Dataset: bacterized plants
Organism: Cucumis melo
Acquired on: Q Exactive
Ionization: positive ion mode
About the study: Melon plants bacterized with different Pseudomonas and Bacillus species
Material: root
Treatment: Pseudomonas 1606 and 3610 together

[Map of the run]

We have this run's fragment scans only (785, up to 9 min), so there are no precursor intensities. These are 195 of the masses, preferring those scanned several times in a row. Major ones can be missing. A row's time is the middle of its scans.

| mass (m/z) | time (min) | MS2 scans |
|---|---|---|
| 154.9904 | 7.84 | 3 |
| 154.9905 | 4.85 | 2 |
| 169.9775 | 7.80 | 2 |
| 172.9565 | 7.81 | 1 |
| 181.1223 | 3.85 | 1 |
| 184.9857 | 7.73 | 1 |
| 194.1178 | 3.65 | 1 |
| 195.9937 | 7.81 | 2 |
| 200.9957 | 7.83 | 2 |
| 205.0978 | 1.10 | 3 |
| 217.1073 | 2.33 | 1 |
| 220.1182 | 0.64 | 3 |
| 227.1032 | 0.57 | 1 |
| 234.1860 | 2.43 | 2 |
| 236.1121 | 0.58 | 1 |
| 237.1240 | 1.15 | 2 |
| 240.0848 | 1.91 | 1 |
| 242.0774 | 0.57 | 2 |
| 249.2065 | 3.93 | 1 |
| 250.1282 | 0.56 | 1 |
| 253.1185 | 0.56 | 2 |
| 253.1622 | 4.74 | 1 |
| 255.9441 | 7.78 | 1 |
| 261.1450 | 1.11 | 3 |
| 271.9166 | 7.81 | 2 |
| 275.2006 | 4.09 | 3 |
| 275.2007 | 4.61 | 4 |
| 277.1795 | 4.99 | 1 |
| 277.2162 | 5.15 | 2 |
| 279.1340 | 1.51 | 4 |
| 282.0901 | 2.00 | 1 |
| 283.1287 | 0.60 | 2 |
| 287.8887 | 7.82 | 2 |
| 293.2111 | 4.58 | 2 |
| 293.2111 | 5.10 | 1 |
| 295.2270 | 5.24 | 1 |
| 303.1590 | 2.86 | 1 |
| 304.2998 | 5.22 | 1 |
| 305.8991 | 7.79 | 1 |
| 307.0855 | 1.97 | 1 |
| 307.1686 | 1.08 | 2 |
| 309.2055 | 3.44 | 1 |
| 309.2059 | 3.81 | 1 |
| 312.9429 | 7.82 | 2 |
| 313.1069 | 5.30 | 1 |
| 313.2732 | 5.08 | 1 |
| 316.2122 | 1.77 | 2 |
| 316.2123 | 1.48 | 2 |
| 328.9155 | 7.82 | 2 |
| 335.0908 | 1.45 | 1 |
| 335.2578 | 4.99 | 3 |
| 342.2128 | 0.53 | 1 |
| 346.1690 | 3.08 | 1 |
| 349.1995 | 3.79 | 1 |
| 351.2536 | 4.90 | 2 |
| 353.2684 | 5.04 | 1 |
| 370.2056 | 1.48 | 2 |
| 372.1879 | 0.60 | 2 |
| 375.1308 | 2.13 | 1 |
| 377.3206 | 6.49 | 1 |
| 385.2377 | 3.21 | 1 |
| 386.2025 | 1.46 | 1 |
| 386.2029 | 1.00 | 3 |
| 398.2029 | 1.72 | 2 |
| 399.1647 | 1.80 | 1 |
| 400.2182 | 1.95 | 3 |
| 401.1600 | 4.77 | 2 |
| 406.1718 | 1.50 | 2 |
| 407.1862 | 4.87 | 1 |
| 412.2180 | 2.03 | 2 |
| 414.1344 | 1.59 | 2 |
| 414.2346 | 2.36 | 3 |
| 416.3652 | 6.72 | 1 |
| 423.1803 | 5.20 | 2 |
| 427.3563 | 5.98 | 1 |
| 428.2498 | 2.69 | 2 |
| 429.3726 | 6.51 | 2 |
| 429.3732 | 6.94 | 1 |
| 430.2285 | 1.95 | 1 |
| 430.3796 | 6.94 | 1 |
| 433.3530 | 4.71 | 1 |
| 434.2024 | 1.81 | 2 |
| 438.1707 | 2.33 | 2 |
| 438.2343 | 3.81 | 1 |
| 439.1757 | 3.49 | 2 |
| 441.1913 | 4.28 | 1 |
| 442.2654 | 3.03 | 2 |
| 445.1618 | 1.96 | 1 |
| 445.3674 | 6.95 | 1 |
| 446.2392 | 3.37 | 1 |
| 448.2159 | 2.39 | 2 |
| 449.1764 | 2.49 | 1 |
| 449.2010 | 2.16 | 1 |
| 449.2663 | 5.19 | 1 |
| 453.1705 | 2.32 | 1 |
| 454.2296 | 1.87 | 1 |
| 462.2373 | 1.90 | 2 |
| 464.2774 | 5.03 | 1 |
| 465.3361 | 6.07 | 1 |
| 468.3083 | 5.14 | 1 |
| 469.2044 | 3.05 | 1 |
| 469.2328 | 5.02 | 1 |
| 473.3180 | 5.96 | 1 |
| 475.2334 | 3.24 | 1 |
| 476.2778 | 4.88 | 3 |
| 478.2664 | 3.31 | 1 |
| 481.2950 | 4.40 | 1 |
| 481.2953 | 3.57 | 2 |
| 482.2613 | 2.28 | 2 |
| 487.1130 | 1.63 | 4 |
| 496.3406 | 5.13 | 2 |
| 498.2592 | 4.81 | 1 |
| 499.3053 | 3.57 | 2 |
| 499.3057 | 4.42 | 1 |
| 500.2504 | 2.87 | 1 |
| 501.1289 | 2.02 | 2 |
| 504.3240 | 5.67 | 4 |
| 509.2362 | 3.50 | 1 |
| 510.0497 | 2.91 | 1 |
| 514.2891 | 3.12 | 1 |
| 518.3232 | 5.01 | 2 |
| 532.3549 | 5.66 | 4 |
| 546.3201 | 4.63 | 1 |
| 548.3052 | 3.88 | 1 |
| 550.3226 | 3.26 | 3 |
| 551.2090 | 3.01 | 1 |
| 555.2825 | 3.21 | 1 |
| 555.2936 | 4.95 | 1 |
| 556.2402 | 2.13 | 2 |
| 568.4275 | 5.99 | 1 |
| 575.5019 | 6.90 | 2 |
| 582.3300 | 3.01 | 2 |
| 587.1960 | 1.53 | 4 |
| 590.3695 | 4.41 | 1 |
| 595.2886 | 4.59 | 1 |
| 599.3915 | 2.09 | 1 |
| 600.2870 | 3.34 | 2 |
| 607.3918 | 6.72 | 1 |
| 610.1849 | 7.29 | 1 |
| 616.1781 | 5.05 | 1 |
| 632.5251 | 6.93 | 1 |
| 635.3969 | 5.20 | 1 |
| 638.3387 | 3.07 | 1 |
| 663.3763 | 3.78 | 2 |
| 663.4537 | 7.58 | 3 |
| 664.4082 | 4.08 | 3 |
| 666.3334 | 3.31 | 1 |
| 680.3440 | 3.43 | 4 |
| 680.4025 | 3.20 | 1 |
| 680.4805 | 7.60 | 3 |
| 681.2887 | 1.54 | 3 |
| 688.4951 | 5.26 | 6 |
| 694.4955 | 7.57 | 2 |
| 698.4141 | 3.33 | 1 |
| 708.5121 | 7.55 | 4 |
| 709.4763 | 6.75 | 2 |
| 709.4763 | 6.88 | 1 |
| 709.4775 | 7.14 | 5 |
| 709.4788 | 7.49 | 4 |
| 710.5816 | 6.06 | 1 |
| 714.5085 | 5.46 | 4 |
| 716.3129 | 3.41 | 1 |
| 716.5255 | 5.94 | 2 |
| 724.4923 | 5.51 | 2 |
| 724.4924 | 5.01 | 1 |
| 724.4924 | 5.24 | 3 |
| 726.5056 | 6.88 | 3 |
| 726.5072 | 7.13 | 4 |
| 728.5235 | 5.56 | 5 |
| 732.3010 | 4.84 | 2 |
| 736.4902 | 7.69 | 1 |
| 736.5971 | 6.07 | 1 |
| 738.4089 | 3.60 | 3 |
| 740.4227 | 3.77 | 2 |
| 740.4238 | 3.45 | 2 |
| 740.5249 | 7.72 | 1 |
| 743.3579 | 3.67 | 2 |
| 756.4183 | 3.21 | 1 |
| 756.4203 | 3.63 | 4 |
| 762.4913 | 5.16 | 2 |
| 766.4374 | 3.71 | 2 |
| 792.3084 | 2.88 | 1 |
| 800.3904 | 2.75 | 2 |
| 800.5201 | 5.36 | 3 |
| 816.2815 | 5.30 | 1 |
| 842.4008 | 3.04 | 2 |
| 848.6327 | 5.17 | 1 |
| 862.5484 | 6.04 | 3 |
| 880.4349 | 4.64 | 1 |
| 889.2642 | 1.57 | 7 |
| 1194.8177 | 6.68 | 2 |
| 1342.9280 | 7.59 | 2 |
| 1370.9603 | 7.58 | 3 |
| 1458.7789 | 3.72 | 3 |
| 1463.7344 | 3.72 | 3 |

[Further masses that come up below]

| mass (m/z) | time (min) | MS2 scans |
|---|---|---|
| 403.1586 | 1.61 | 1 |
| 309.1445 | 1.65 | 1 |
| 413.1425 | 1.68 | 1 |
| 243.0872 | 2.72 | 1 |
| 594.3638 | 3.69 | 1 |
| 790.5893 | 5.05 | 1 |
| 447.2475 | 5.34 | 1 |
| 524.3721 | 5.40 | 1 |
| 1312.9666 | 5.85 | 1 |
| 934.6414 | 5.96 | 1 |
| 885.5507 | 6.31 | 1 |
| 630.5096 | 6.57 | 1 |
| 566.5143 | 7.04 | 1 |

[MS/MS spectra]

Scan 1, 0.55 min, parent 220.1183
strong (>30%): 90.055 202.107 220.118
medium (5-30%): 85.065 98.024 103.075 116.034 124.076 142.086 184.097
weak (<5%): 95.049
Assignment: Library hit: pantothenic acid; C9H17NO5; [M+H]+; CC(C)(CO)C(O)C(=O)NCCC(=O)O. Belongs to Organooxygen compounds.
Annotated peaks: 85.065 = C5H9O+ (loss of C4H9NO4); 90.055 = C3H8NO2+ (loss of C6H10O3); 95.049 = C6H7O+; 98.024 = C4H4NO2+; 103.075 = C5H11O2+ (piece *C(O)C(C)(C)CO); 116.034 = C4H6NO3+ (piece *C(=O)NCCC(=O)O); 124.076 = C7H10NO+; 142.086 = C7H12NO2+ (loss of C2H6O3); 184.097 = C9H14NO3+ (loss of 2 H2O); 202.107 = C9H16NO4+ (loss of H2O); 220.118 = precursor

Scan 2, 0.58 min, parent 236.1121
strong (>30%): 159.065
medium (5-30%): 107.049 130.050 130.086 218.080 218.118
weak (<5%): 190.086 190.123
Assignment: [M+NH4]+ of C9H14O6; best candidate, uncertain: triacetin, CC(=O)OCC(COC(C)=O)OC(C)=O.
Ranked candidates for C9H14O6 [M+NH4]+: triacetin, CC(=O)OCC(COC(C)=O)OC(C)=O (0.58); 1,1-diacetyloxypropan-2-yl acetate, CC(=O)OC(C)C(OC(C)=O)OC(C)=O (0.04); not listed (0.38)
Annotated peaks: 107.049 = C7H7O+; 159.065 = C7H11O4+ (loss of C2H7NO2)

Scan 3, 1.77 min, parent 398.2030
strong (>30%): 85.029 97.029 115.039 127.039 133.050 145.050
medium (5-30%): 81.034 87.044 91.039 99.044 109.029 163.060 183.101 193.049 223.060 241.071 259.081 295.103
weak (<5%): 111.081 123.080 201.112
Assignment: Tentatively C=C(C)CCOC1OC(COC2OCC(O)C(O)C2O)C(O)C(O)C1O or a related isomer (C16H28O10, [M+NH4]+). Likely class: Fatty Acyls.
Ranked candidates for C16H28O10 [M+NH4]+: C=C(C)CCOC1OC(COC2OCC(O)C(O)C2O)C(O)C(O)C1O (0.08); C=C(C)CCOC1OC(COC2OC(CO)C(O)C2O)C(O)C(O)C1O (0.05); CCC=CCOC1OC(COC2OCC(O)C(O)C2O)C(O)C(O)C1O (0.05); not listed (0.82)
Annotated peaks: 81.034 = C5H5O+; 85.029 = C4H5O2+; 87.044 = C4H7O2+; 91.039 = C3H7O3+; 97.029 = C5H5O2+; 99.044 = C5H7O2+; 109.029 = C6H5O2+; 111.081 = C7H11O+; 115.039 = C5H7O3+; 123.080 = C8H11O+; 127.039 = C6H7O3+; 133.050 = C5H9O4+; 145.050 = C6H9O4+; 163.060 = C6H11O5+; 183.101 = C10H15O3+; 193.049 = C10H9O4+; 201.112 = C10H17O4+ (loss of C6H15NO6); 295.103 = C11H19O9+ (loss of C5H13NO)

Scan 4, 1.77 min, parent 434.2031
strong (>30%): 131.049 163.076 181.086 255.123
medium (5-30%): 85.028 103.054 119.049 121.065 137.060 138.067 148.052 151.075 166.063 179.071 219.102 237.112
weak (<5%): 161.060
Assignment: Tentatively COc1cc(C=CCO)ccc1OC(CO)COC1OC(CO)C(O)C(O)C1O or a related isomer (C19H28O10, [M+NH4]+).
Ranked candidates for C19H28O10 [M+NH4]+: COc1cc(C=CCO)ccc1OC(CO)COC1OC(CO)C(O)C(O)C1O (0.28); COc1cc(C=CCOC(CO)COC2OC(CO)C(O)C(O)C2O)ccc1O (0.13); not listed (0.59)
Annotated peaks: 85.028 = C4H5O2+; 103.054 = C8H7+; 119.049 = C8H7O+; 121.065 = C8H9O+; 131.049 = C9H7O+; 137.060 = C8H9O2+; 151.075 = C9H11O2+; 161.060 = C10H9O2+; 163.076 = C10H11O2+; 166.063 = C9H10O3+•; 179.071 = C10H11O3+; 181.086 = C10H13O3+; 219.102 = C13H15O3+; 237.112 = C13H17O4+ (loss of C6H15NO6); 255.123 = C13H19O5+ (loss of C6H13NO5)

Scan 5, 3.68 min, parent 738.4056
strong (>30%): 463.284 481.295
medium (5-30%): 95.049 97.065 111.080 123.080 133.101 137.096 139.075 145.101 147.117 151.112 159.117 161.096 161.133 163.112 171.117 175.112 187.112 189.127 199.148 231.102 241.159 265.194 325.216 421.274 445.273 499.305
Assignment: Neutral formula C38H56O13 ([M+NH4]+); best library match Cucurbitacin B 2-O-beta-D-glucoside, SMILES CC(=O)OC(C)(C)C=CC(=O)C(C)(O)C1C(O)CC2(C)C3CC=C4C(CC(OC5OC(CO)C(O)C(O)C5O)C(=O)C4(C)C)C3(C)C(=O)CC12C. No standard was run, so an isomer is possible. (Lipids and lipid-like molecules / Steroids and steroid derivatives).
Annotated peaks: 95.049 = C6H7O+; 97.065 = C6H9O+; 111.080 = C7H11O+; 123.080 = C8H11O+; 133.101 = C10H13+; 137.096 = C9H13O+; 139.075 = C8H11O2+; 145.101 = C11H13+; 147.117 = C11H15+; 151.112 = C10H15O+; 159.117 = C12H15+; 161.096 = C11H13O+; 161.133 = C12H17+; 163.112 = C11H15O+; 171.117 = C13H15+; 175.112 = C12H15O+; 187.112 = C13H15O+; 189.127 = C13H17O+; 199.148 = C15H19+; 231.102 = C14H15O3+; 241.159 = C17H21O+; 265.194 = C20H25+; 325.216 = C22H29O2+; 421.274 = C28H37O3+; 481.295 = C30H41O5+

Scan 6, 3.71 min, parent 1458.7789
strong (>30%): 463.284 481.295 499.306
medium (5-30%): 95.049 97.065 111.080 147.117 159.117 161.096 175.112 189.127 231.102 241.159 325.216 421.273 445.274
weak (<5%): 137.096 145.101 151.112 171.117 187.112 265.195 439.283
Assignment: Tentatively Cucurbitacin B 2-O-beta-D-glucoside, CC(=O)OC(C)(C)C=CC(=O)C(C)(O)C1C(O)CC2(C)C3CC=C4C(CC(OC5OC(CO)C(O)C(O)C5O)C(=O)C4(C)C)C3(C)C(=O)CC12C or a related isomer (C38H56O13, [2M+NH4]+). Likely class: Steroids and steroid derivatives. Another ion of the same compound would help confirm this.
Annotated peaks: 95.049 = C6H7O+; 97.065 = C6H9O+; 111.080 = C7H11O+; 137.096 = C9H13O+; 145.101 = C11H13+; 147.117 = C11H15+; 151.112 = C10H15O+; 159.117 = C12H15+; 161.096 = C11H13O+; 171.117 = C13H15+; 175.112 = C12H15O+; 187.112 = C13H15O+; 189.127 = C13H17O+; 231.102 = C14H15O3+; 241.159 = C17H21O+; 265.195 = C20H25+; 325.216 = C22H29O2+; 421.273 = C28H37O3+; 439.283 = C28H39O4+; 445.274 = C30H37O3+; 463.284 = C30H39O4+; 481.295 = C30H41O5+; 499.306 = C30H43O6+

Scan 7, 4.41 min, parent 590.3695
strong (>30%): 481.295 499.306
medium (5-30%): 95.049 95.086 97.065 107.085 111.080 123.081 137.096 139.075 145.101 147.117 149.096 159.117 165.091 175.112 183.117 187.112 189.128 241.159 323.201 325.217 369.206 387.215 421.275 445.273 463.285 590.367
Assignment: [M+NH4]+ of C33H48O8; best candidate, uncertain: CCC(=O)OC(C)(C)C=CC(=O)C(C)(O)C1C(O)CC2(C)C3CC=C4C(CC(O)C(=O)C4(C)C)C3(C)C(=O)CC12C. Likely class: Steroids and steroid derivatives.
Ranked candidates for C33H48O8 [M+NH4]+: CCC(=O)OC(C)(C)C=CC(=O)C(C)(O)C1C(O)CC2(C)C3CC=C4C(CC(O)C(=O)C4(C)C)C3(C)C(=O)CC12C (0.62); not listed (0.38)
Annotated peaks: 95.049 = C6H7O+; 95.086 = C7H11+; 97.065 = C6H9O+; 107.085 = C8H11+; 111.080 = C7H11O+; 123.081 = C8H11O+; 137.096 = C9H13O+; 139.075 = C8H11O2+; 145.101 = C11H13+; 147.117 = C11H15+; 149.096 = C10H13O+; 159.117 = C12H15+; 165.091 = C10H13O2+; 175.112 = C12H15O+; 183.117 = C14H15+; 187.112 = C13H15O+; 189.128 = C13H17O+; 241.159 = C17H21O+; 323.201 = C22H27O2+; 325.217 = C22H29O2+; 369.206 = C23H29O4+; 445.273 = C30H37O3+; 463.285 = C30H39O4+; 481.295 = C30H41O5+; 499.306 = C30H43O6+ (loss of C3H9NO2); 590.367 = precursor

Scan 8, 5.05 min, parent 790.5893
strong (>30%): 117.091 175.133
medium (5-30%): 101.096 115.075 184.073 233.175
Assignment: Likely CC(O)COC(C)COC(C)COC(C)COC(C)COC(C)COC(C)COC(C)COC(C)COC(C)COC(C)COC(C)COC(C)CO (C39H80O14, [M+NH4]+). Likely class: Organooxygen compounds.
Ranked candidates for C39H80O14 [M+NH4]+: CC(O)COC(C)COC(C)COC(C)COC(C)COC(C)COC(C)COC(C)COC(C)COC(C)COC(C)COC(C)COC(C)CO (0.75); not listed (0.25)
Annotated peaks: 101.096 = C6H13O+; 115.075 = C6H11O2+; 117.091 = C6H13O2+; 175.133 = C9H19O3+; 233.175 = C12H25O4+

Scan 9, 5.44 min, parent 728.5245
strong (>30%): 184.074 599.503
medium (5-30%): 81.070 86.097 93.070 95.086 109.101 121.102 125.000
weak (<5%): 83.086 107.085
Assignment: Fragments are those of a phosphatidylcholine. Mass fits PC 32:3, C40H74NO8P, as [M+H]+. Only the total of carbons and double bonds is known.
Annotated peaks: 81.070 = C6H9+; 83.086 = C6H11+; 86.097 = C5H12N+; 93.070 = C7H9+; 95.086 = C7H11+; 107.085 = C8H11+; 109.101 = C8H13+; 121.102 = C9H13+; 125.000 = C2H6O4P+; 184.074 = C5H15NO4P+; 599.503 = C39H67O4+

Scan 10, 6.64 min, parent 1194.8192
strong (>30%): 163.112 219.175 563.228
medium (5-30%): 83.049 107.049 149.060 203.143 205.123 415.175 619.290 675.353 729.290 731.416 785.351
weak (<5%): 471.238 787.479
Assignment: Likely Antioxidant 1010, CC(C)(C)c1cc(CCC(=O)OCC(COC(=O)CCc2cc(C(C)(C)C)c(O)c(C(C)(C)C)c2)(COC(=O)CCc2cc(C(C)(C)C)c(O)c(C(C)(C)C)c2)COC(=O)CCc2cc(C(C)(C)C)c(O)c(C(C)(C)C)c2)cc(C(C)(C)C)c1O (C73H108O12, [M+NH4]+).
Ranked candidates for C73H108O12 [M+NH4]+: Antioxidant 1010, CC(C)(C)c1cc(CCC(=O)OCC(COC(=O)CCc2cc(C(C)(C)C)c(O)c(C(C)(C)C)c2)(COC(=O)CCc2cc(C(C)(C)C)c(O)c(C(C)(C)C)c2)COC(=O)CCc2cc(C(C)(C)C)c(O)c(C(C)(C)C)c2)cc(C(C)(C)C)c1O (0.85); not listed (0.15)
Annotated peaks: 83.049 = C5H7O+; 107.049 = C7H7O+ hydroxybenzyl; 149.060 = C9H9O2+; 163.112 = C11H15O+; 203.143 = C14H19O+; 205.123 = C13H17O2+; 219.175 = C15H23O+ (piece *Cc1cc(C(C)(C)C)c(O)c(C(C)(C)C)c1); 415.175 = C23H27O7+; 471.238 = C27H35O7+; 675.353 = C40H51O9+; 729.290 = C41H45O12+; 731.416 = C44H59O9+; 785.351 = C45H53O12+; 787.479 = C48H67O9+

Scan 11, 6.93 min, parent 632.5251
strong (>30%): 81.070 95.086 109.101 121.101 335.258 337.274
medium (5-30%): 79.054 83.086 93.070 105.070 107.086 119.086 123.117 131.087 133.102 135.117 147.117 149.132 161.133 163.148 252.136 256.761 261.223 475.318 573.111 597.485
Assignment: Lipid: DG 18:2_18:3 (C39H66O5, [M+NH4]+).
Annotated peaks: 79.054 = C6H7+; 81.070 = C6H9+; 83.086 = C6H11+; 93.070 = C7H9+; 95.086 = C7H11+; 105.070 = C8H9+; 107.086 = C8H11+; 109.101 = C8H13+; 119.086 = C9H11+; 121.101 = C9H13+; 123.117 = C9H15+; 133.102 = C10H13+; 135.117 = C10H15+; 147.117 = C11H15+; 149.132 = C11H17+; 161.133 = C12H17+; 163.148 = C12H19+; 335.258 = C21H35O3+; 337.274 = C21H37O3+; 597.485 = C39H65O4+ (loss of H2O + NH3)

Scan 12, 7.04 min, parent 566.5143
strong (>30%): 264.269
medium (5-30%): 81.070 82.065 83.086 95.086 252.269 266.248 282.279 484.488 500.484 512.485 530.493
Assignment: Lipid Cer 35:2;O3 (C35H67NO4, [M+H]+); chains and positions are not fixed.
Annotated peaks: 81.070 = C6H9+; 82.065 = C5H8N+; 83.086 = C6H11+; 95.086 = C7H11+; 252.269 = C17H34N+; 264.269 = C18H34N+; 266.248 = C17H32NO+; 282.279 = C18H36NO+; 484.488 = C34H62N+; 500.484 = C34H62NO+; 512.485 = C35H62NO+ (loss of 3 H2O); 530.493 = C35H64NO2+ (loss of 2 H2O)

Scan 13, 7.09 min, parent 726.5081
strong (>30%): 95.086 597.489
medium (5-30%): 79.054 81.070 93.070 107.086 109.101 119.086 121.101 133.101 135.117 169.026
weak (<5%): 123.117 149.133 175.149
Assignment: Tentatively CCC=CCC=CCC=CCCCCCCCC(=O)OC(COC(=O)CCCCCCCC=CCC=CCCCCC)COP(=O)(O)OC or a related isomer (C40H69O8P, [M+NH4]+). Likely class: Glycerophospholipids.
Annotated peaks: 79.054 = C6H7+; 81.070 = C6H9+; 93.070 = C7H9+; 95.086 = C7H11+; 107.086 = C8H11+; 109.101 = C8H13+; 119.086 = C9H11+; 121.101 = C9H13+; 123.117 = C9H15+; 133.101 = C10H13+; 135.117 = C10H15+; 149.133 = C11H17+; 169.026 = C4H10O5P+

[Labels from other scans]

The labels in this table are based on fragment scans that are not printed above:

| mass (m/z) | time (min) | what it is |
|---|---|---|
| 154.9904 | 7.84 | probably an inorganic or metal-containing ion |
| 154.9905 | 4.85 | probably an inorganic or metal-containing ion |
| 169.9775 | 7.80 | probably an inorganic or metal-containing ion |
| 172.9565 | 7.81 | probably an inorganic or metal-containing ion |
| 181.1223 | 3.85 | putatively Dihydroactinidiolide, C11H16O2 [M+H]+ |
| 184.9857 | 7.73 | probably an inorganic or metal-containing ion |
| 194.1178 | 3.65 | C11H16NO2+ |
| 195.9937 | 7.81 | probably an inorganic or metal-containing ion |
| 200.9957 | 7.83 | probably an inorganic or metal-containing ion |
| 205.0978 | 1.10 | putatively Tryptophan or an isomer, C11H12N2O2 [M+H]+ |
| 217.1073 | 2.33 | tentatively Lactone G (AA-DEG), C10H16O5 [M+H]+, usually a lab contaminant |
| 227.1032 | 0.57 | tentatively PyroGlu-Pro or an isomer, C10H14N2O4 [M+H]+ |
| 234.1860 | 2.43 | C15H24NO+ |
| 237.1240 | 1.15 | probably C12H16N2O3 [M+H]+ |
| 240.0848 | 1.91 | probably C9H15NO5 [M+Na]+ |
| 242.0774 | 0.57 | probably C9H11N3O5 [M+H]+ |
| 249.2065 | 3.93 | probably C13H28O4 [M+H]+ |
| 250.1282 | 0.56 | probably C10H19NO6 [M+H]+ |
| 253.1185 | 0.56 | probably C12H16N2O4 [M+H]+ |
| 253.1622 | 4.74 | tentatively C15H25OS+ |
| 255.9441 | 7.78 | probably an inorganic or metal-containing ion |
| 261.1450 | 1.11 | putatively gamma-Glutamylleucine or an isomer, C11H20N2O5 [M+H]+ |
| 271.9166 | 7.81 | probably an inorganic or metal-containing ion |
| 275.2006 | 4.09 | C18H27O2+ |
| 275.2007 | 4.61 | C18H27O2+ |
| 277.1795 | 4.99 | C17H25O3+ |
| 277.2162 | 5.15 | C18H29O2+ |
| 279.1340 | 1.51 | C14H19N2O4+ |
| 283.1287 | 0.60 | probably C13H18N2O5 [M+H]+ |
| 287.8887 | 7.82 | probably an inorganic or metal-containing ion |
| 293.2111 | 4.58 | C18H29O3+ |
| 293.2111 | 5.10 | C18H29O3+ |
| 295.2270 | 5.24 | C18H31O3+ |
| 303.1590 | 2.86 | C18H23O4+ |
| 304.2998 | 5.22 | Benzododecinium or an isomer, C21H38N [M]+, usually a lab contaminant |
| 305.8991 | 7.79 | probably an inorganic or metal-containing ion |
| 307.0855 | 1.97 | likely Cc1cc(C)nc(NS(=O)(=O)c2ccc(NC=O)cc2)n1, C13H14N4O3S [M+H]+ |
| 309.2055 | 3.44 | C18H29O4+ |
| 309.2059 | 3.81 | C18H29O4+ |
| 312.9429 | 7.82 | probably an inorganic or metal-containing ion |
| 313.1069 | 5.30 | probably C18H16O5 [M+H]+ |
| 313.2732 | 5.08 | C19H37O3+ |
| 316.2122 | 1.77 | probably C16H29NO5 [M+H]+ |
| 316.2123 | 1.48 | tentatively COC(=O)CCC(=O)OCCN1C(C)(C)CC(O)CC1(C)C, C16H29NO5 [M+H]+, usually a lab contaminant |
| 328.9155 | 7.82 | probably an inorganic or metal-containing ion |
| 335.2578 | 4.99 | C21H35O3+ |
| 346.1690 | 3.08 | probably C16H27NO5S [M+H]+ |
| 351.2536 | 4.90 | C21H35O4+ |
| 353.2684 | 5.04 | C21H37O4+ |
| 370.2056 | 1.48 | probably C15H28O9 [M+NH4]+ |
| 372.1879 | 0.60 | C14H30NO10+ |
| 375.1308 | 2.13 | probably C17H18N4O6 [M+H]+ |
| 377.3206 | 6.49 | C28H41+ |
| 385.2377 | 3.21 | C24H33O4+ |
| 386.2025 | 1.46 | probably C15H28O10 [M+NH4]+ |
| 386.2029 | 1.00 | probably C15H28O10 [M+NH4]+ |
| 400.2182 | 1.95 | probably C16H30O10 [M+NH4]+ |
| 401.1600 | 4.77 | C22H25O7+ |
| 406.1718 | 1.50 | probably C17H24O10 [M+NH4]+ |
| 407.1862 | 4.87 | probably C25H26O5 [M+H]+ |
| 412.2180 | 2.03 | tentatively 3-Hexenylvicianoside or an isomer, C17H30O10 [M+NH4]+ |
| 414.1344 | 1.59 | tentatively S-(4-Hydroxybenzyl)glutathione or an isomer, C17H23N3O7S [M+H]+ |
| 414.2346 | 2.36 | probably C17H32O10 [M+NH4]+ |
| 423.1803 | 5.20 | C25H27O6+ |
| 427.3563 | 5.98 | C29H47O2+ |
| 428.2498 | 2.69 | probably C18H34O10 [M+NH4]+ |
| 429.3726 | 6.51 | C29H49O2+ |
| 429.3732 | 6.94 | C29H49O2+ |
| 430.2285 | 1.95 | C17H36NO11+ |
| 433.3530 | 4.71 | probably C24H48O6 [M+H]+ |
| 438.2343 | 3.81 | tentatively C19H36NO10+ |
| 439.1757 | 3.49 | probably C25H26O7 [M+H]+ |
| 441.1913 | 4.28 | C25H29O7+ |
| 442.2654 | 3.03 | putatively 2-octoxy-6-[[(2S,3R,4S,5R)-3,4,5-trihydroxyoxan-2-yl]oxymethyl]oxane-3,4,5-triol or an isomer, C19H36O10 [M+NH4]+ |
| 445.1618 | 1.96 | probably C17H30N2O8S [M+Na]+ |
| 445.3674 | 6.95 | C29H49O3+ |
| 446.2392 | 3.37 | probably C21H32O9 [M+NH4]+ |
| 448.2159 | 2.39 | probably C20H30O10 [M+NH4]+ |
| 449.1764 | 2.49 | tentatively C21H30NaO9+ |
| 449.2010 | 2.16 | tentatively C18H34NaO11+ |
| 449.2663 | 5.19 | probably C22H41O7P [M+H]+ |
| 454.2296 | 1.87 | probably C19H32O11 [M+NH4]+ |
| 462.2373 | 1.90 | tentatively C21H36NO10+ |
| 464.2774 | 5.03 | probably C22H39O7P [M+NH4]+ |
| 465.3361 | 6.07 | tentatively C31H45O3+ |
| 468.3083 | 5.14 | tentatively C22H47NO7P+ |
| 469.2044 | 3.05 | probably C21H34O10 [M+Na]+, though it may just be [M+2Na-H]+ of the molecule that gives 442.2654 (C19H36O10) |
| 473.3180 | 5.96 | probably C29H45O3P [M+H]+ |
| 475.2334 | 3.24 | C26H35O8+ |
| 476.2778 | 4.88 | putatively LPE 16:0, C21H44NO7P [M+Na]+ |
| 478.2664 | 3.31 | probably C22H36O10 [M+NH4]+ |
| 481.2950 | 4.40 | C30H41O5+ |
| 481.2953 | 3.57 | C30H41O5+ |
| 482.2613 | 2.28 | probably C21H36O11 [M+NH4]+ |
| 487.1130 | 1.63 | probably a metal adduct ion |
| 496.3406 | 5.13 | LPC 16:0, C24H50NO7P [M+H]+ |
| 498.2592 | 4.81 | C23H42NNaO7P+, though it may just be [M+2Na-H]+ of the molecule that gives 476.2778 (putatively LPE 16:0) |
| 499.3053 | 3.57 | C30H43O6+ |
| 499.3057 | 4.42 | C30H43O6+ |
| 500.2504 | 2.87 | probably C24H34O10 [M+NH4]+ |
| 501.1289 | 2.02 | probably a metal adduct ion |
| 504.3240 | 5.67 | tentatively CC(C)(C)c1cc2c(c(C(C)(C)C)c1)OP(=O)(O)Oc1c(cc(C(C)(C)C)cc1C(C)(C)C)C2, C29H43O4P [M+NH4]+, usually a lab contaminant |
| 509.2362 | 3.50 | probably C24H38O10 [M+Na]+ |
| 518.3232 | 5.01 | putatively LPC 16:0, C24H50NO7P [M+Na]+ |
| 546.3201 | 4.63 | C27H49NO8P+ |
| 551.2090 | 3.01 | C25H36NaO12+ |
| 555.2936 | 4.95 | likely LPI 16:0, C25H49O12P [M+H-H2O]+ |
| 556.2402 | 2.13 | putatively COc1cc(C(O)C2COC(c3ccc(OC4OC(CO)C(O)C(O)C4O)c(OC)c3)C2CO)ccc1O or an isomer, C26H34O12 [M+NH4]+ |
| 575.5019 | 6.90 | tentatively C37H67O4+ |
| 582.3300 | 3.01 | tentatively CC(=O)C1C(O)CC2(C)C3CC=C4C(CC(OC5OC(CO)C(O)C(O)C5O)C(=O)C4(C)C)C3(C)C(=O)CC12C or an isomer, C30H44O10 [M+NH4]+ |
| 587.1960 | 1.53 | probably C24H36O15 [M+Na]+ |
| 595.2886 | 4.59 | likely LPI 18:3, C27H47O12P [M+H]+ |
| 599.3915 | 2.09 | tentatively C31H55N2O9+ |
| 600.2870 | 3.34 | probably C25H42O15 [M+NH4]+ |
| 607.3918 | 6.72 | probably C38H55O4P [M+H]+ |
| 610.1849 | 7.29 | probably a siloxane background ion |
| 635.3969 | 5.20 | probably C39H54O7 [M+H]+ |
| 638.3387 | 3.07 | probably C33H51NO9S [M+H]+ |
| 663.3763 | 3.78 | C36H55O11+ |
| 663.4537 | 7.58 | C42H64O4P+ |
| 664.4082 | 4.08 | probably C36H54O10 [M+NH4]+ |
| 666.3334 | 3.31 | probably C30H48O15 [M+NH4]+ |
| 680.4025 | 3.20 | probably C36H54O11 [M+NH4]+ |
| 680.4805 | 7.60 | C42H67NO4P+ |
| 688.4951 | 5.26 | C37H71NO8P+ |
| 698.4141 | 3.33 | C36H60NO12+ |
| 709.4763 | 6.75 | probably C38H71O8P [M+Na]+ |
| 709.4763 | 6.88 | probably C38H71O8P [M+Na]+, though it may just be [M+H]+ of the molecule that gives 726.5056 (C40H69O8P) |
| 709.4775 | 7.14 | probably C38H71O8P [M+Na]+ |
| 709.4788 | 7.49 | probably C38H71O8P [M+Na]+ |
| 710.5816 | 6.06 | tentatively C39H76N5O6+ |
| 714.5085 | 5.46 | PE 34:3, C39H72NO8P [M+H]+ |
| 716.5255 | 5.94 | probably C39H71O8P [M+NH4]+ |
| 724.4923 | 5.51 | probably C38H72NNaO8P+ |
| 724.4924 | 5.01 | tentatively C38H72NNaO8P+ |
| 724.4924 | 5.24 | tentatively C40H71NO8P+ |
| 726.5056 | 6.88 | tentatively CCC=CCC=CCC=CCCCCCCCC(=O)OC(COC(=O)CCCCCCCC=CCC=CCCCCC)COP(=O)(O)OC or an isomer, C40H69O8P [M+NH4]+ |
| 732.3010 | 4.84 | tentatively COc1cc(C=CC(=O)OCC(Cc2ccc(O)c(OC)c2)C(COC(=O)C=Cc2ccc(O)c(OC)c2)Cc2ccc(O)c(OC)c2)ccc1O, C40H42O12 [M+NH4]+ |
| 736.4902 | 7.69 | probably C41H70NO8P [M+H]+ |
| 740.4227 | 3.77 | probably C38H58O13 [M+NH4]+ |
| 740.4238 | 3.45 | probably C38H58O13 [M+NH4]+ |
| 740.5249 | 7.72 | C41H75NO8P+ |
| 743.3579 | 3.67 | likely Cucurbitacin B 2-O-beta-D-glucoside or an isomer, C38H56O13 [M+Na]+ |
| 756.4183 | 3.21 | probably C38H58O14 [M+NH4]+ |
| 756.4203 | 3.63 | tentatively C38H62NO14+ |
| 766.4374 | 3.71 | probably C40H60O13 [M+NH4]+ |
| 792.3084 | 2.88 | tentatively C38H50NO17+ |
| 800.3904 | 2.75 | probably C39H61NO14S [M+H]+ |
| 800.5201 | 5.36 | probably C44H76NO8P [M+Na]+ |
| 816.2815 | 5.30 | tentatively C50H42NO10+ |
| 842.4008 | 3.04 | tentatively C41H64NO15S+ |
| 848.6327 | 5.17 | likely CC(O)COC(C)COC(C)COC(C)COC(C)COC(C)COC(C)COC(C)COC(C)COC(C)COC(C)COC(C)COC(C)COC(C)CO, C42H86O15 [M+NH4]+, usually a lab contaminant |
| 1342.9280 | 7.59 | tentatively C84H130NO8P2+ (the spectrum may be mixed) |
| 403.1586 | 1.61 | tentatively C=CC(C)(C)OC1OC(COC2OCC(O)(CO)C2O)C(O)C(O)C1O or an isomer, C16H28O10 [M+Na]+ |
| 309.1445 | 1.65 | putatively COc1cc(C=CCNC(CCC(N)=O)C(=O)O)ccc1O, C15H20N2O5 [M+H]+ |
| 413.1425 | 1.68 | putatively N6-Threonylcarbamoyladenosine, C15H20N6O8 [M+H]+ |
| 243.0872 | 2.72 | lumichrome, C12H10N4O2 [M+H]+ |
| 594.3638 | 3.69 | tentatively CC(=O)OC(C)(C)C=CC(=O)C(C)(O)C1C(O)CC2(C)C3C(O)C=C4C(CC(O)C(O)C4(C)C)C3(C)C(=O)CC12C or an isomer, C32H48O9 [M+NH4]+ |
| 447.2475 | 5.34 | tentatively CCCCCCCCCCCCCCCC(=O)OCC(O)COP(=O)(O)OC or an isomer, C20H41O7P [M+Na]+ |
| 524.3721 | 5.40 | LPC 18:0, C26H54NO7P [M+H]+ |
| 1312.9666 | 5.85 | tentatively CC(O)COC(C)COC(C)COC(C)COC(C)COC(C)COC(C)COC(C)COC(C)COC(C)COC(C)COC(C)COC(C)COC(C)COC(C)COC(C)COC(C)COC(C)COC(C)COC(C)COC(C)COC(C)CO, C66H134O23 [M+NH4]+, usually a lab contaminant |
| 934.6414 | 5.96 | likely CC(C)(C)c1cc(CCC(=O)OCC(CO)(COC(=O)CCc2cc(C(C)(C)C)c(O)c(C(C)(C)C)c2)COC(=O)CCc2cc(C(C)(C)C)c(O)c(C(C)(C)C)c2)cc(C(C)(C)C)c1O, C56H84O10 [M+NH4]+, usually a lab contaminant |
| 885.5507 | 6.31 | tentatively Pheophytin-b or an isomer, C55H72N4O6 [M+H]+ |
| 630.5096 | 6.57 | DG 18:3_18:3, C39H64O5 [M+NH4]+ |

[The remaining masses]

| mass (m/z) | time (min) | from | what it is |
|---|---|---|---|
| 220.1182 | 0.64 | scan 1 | putatively pantothenic acid, C9H17NO5 [M+H]+ |
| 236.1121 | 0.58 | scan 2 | tentatively triacetin, C9H14O6 [M+NH4]+ |
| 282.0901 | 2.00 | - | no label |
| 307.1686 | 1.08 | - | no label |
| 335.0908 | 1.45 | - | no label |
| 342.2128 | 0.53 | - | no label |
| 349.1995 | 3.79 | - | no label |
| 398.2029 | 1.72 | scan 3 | tentatively C=C(C)CCOC1OC(COC2OCC(O)C(O)C2O)C(O)C(O)C1O or an isomer, C16H28O10 [M+NH4]+ |
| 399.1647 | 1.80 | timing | probably [M+H-H2O]+ of the molecule that gives 434.2024 (tentatively COc1cc(C=CCO)ccc1OC(CO)COC1OC(CO)C(O)C(O)C1O or an isomer) |
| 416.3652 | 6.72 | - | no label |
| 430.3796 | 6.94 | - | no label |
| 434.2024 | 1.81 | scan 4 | tentatively COc1cc(C=CCO)ccc1OC(CO)COC1OC(CO)C(O)C(O)C1O or an isomer, C19H28O10 [M+NH4]+ |
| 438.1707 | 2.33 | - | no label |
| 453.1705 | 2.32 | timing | probably [M+Na]+ of the molecule that gives 448.2159 (C20H30O10) |
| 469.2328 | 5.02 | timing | probably [M+Na]+ of the molecule that gives 464.2774 (C22H39O7P) |
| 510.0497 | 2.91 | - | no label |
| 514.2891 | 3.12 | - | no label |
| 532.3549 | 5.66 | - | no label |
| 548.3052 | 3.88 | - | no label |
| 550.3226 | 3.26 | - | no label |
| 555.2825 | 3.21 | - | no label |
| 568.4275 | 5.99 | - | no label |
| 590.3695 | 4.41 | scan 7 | tentatively CCC(=O)OC(C)(C)C=CC(=O)C(C)(O)C1C(O)CC2(C)C3CC=C4C(CC(O)C(=O)C4(C)C)C3(C)C(=O)CC12C, C33H48O8 [M+NH4]+ |
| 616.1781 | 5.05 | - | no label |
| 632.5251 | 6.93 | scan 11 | DG 18:2_18:3, C39H66O5 [M+NH4]+ |
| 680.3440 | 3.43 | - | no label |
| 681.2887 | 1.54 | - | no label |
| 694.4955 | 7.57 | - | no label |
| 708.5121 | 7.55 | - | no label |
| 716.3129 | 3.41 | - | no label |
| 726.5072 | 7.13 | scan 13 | tentatively CCC=CCC=CCC=CCCCCCCCC(=O)OC(COC(=O)CCCCCCCC=CCC=CCCCCC)COP(=O)(O)OC or an isomer, C40H69O8P [M+NH4]+ |
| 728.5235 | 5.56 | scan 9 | PC 32:3, C40H74NO8P [M+H]+ |
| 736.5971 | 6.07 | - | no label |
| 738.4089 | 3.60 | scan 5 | putatively Cucurbitacin B 2-O-beta-D-glucoside or an isomer, C38H56O13 [M+NH4]+ |
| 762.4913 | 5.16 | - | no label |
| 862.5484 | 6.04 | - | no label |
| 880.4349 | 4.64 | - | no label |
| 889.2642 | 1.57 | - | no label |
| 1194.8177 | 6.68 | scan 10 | likely Antioxidant 1010, C73H108O12 [M+NH4]+, usually a lab contaminant |
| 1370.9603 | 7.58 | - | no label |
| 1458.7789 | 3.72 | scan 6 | tentatively Cucurbitacin B 2-O-beta-D-glucoside or an isomer, C38H56O13 [2M+NH4]+ |
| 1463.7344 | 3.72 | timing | probably [2M+Na]+ of the molecule that gives 1458.7789 (tentatively Cucurbitacin B 2-O-beta-D-glucoside or an isomer) |
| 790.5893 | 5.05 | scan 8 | likely CC(O)COC(C)COC(C)COC(C)COC(C)COC(C)COC(C)COC(C)COC(C)COC(C)COC(C)COC(C)COC(C)CO, C39H80O14 [M+NH4]+, usually a lab contaminant |
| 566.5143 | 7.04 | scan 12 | Cer 35:2;O3, C35H67NO4 [M+H]+ |

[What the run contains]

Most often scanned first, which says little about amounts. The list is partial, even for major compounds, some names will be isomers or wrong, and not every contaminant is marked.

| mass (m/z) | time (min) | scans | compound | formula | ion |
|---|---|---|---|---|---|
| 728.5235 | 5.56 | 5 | PC 32:3 | C40H74NO8P | [M+H]+ |
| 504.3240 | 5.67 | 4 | tentatively CC(C)(C)c1cc2c(c(C(C)(C)C)c1)OP(=O)(O)Oc1c(cc(C(C)(C)C)cc1C(C)(C)C)C2, usually a lab contaminant | C29H43O4P | [M+NH4]+ |
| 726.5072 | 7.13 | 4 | tentatively CCC=CCC=CCC=CCCCCCCCC(=O)OC(COC(=O)CCCCCCCC=CCC=CCCCCC)COP(=O)(O)OC or an isomer | C40H69O8P | [M+NH4]+ |
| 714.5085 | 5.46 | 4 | PE 34:3 | C39H72NO8P | [M+H]+ |
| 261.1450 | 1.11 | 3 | putatively gamma-Glutamylleucine or an isomer | C11H20N2O5 | [M+H]+ |
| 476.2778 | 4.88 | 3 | putatively LPE 16:0 | C21H44NO7P | [M+Na]+ |
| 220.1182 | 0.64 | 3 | putatively pantothenic acid | C9H17NO5 | [M+H]+ |
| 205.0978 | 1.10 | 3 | putatively Tryptophan or an isomer | C11H12N2O2 | [M+H]+ |
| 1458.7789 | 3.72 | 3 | tentatively Cucurbitacin B 2-O-beta-D-glucoside or an isomer | C38H56O13 | [2M+NH4]+ |
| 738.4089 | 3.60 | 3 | putatively Cucurbitacin B 2-O-beta-D-glucoside or an isomer | C38H56O13 | [M+NH4]+ |
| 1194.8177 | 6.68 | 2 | likely Antioxidant 1010, usually a lab contaminant | C73H108O12 | [M+NH4]+ |
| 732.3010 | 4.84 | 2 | tentatively COc1cc(C=CC(=O)OCC(Cc2ccc(O)c(OC)c2)C(COC(=O)C=Cc2ccc(O)c(OC)c2)Cc2ccc(O)c(OC)c2)ccc1O | C40H42O12 | [M+NH4]+ |
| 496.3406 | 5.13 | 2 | LPC 16:0 | C24H50NO7P | [M+H]+ |
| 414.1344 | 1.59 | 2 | tentatively S-(4-Hydroxybenzyl)glutathione or an isomer | C17H23N3O7S | [M+H]+ |
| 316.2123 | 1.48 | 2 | tentatively COC(=O)CCC(=O)OCCN1C(C)(C)CC(O)CC1(C)C, usually a lab contaminant | C16H29NO5 | [M+H]+ |
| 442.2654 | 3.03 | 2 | putatively 2-octoxy-6-[[(2S,3R,4S,5R)-3,4,5-trihydroxyoxan-2-yl]oxymethyl]oxane-3,4,5-triol or an isomer | C19H36O10 | [M+NH4]+ |
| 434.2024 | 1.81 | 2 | tentatively COc1cc(C=CCO)ccc1OC(CO)COC1OC(CO)C(O)C(O)C1O or an isomer | C19H28O10 | [M+NH4]+ |
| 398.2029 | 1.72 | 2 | tentatively C=C(C)CCOC1OC(COC2OCC(O)C(O)C2O)C(O)C(O)C1O or an isomer | C16H28O10 | [M+NH4]+ |
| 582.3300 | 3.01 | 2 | tentatively CC(=O)C1C(O)CC2(C)C3CC=C4C(CC(OC5OC(CO)C(O)C(O)C5O)C(=O)C4(C)C)C3(C)C(=O)CC12C or an isomer | C30H44O10 | [M+NH4]+ |
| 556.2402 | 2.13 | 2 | putatively COc1cc(C(O)C2COC(c3ccc(OC4OC(CO)C(O)C(O)C4O)c(OC)c3)C2CO)ccc1O or an isomer | C26H34O12 | [M+NH4]+ |
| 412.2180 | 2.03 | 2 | tentatively 3-Hexenylvicianoside or an isomer | C17H30O10 | [M+NH4]+ |
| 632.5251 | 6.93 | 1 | DG 18:2_18:3 | C39H66O5 | [M+NH4]+ |
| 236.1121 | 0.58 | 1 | tentatively triacetin | C9H14O6 | [M+NH4]+ |
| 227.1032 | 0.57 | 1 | tentatively PyroGlu-Pro or an isomer | C10H14N2O4 | [M+H]+ |
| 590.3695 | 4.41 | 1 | tentatively CCC(=O)OC(C)(C)C=CC(=O)C(C)(O)C1C(O)CC2(C)C3CC=C4C(CC(O)C(=O)C4(C)C)C3(C)C(=O)CC12C | C33H48O8 | [M+NH4]+ |
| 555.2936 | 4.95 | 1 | likely LPI 16:0 | C25H49O12P | [M+H-H2O]+ |
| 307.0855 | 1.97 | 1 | likely Cc1cc(C)nc(NS(=O)(=O)c2ccc(NC=O)cc2)n1 | C13H14N4O3S | [M+H]+ |
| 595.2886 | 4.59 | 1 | likely LPI 18:3 | C27H47O12P | [M+H]+ |
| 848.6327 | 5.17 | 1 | likely CC(O)COC(C)COC(C)COC(C)COC(C)COC(C)COC(C)COC(C)COC(C)COC(C)COC(C)COC(C)COC(C)COC(C)CO, usually a lab contaminant | C42H86O15 | [M+NH4]+ |
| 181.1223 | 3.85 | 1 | putatively Dihydroactinidiolide | C11H16O2 | [M+H]+ |
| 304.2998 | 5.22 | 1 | Benzododecinium or an isomer, usually a lab contaminant | C21H38N | [M]+ |
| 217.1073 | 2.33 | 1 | tentatively Lactone G (AA-DEG), usually a lab contaminant | C10H16O5 | [M+H]+ |
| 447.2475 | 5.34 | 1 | tentatively CCCCCCCCCCCCCCCC(=O)OCC(O)COP(=O)(O)OC or an isomer | C20H41O7P | [M+Na]+ |
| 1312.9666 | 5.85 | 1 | tentatively CC(O)COC(C)COC(C)COC(C)COC(C)COC(C)COC(C)COC(C)COC(C)COC(C)COC(C)COC(C)COC(C)COC(C)COC(C)COC(C)COC(C)COC(C)COC(C)COC(C)COC(C)COC(C)CO, usually a lab contaminant | C66H134O23 | [M+NH4]+ |
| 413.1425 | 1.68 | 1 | putatively N6-Threonylcarbamoyladenosine | C15H20N6O8 | [M+H]+ |
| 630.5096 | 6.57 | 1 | DG 18:3_18:3 | C39H64O5 | [M+NH4]+ |
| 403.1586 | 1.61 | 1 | tentatively C=CC(C)(C)OC1OC(COC2OCC(O)(CO)C2O)C(O)C(O)C1O or an isomer | C16H28O10 | [M+Na]+ |
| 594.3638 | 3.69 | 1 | tentatively CC(=O)OC(C)(C)C=CC(=O)C(C)(O)C1C(O)CC2(C)C3C(O)C=C4C(CC(O)C(O)C4(C)C)C3(C)C(=O)CC12C or an isomer | C32H48O9 | [M+NH4]+ |
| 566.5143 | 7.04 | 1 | Cer 35:2;O3 | C35H67NO4 | [M+H]+ |
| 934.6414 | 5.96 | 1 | likely CC(C)(C)c1cc(CCC(=O)OCC(CO)(COC(=O)CCc2cc(C(C)(C)C)c(O)c(C(C)(C)C)c2)COC(=O)CCc2cc(C(C)(C)C)c(O)c(C(C)(C)C)c2)cc(C(C)(C)C)c1O, usually a lab contaminant | C56H84O10 | [M+NH4]+ |
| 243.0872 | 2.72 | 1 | lumichrome | C12H10N4O2 | [M+H]+ |
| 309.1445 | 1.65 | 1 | putatively COc1cc(C=CCNC(CCC(N)=O)C(=O)O)ccc1O | C15H20N2O5 | [M+H]+ |
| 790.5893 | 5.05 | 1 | likely CC(O)COC(C)COC(C)COC(C)COC(C)COC(C)COC(C)COC(C)COC(C)COC(C)COC(C)COC(C)COC(C)CO, usually a lab contaminant | C39H80O14 | [M+NH4]+ |
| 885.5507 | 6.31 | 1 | tentatively Pheophytin-b or an isomer | C55H72N4O6 | [M+H]+ |
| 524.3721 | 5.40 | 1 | LPC 18:0 | C26H54NO7P | [M+H]+ |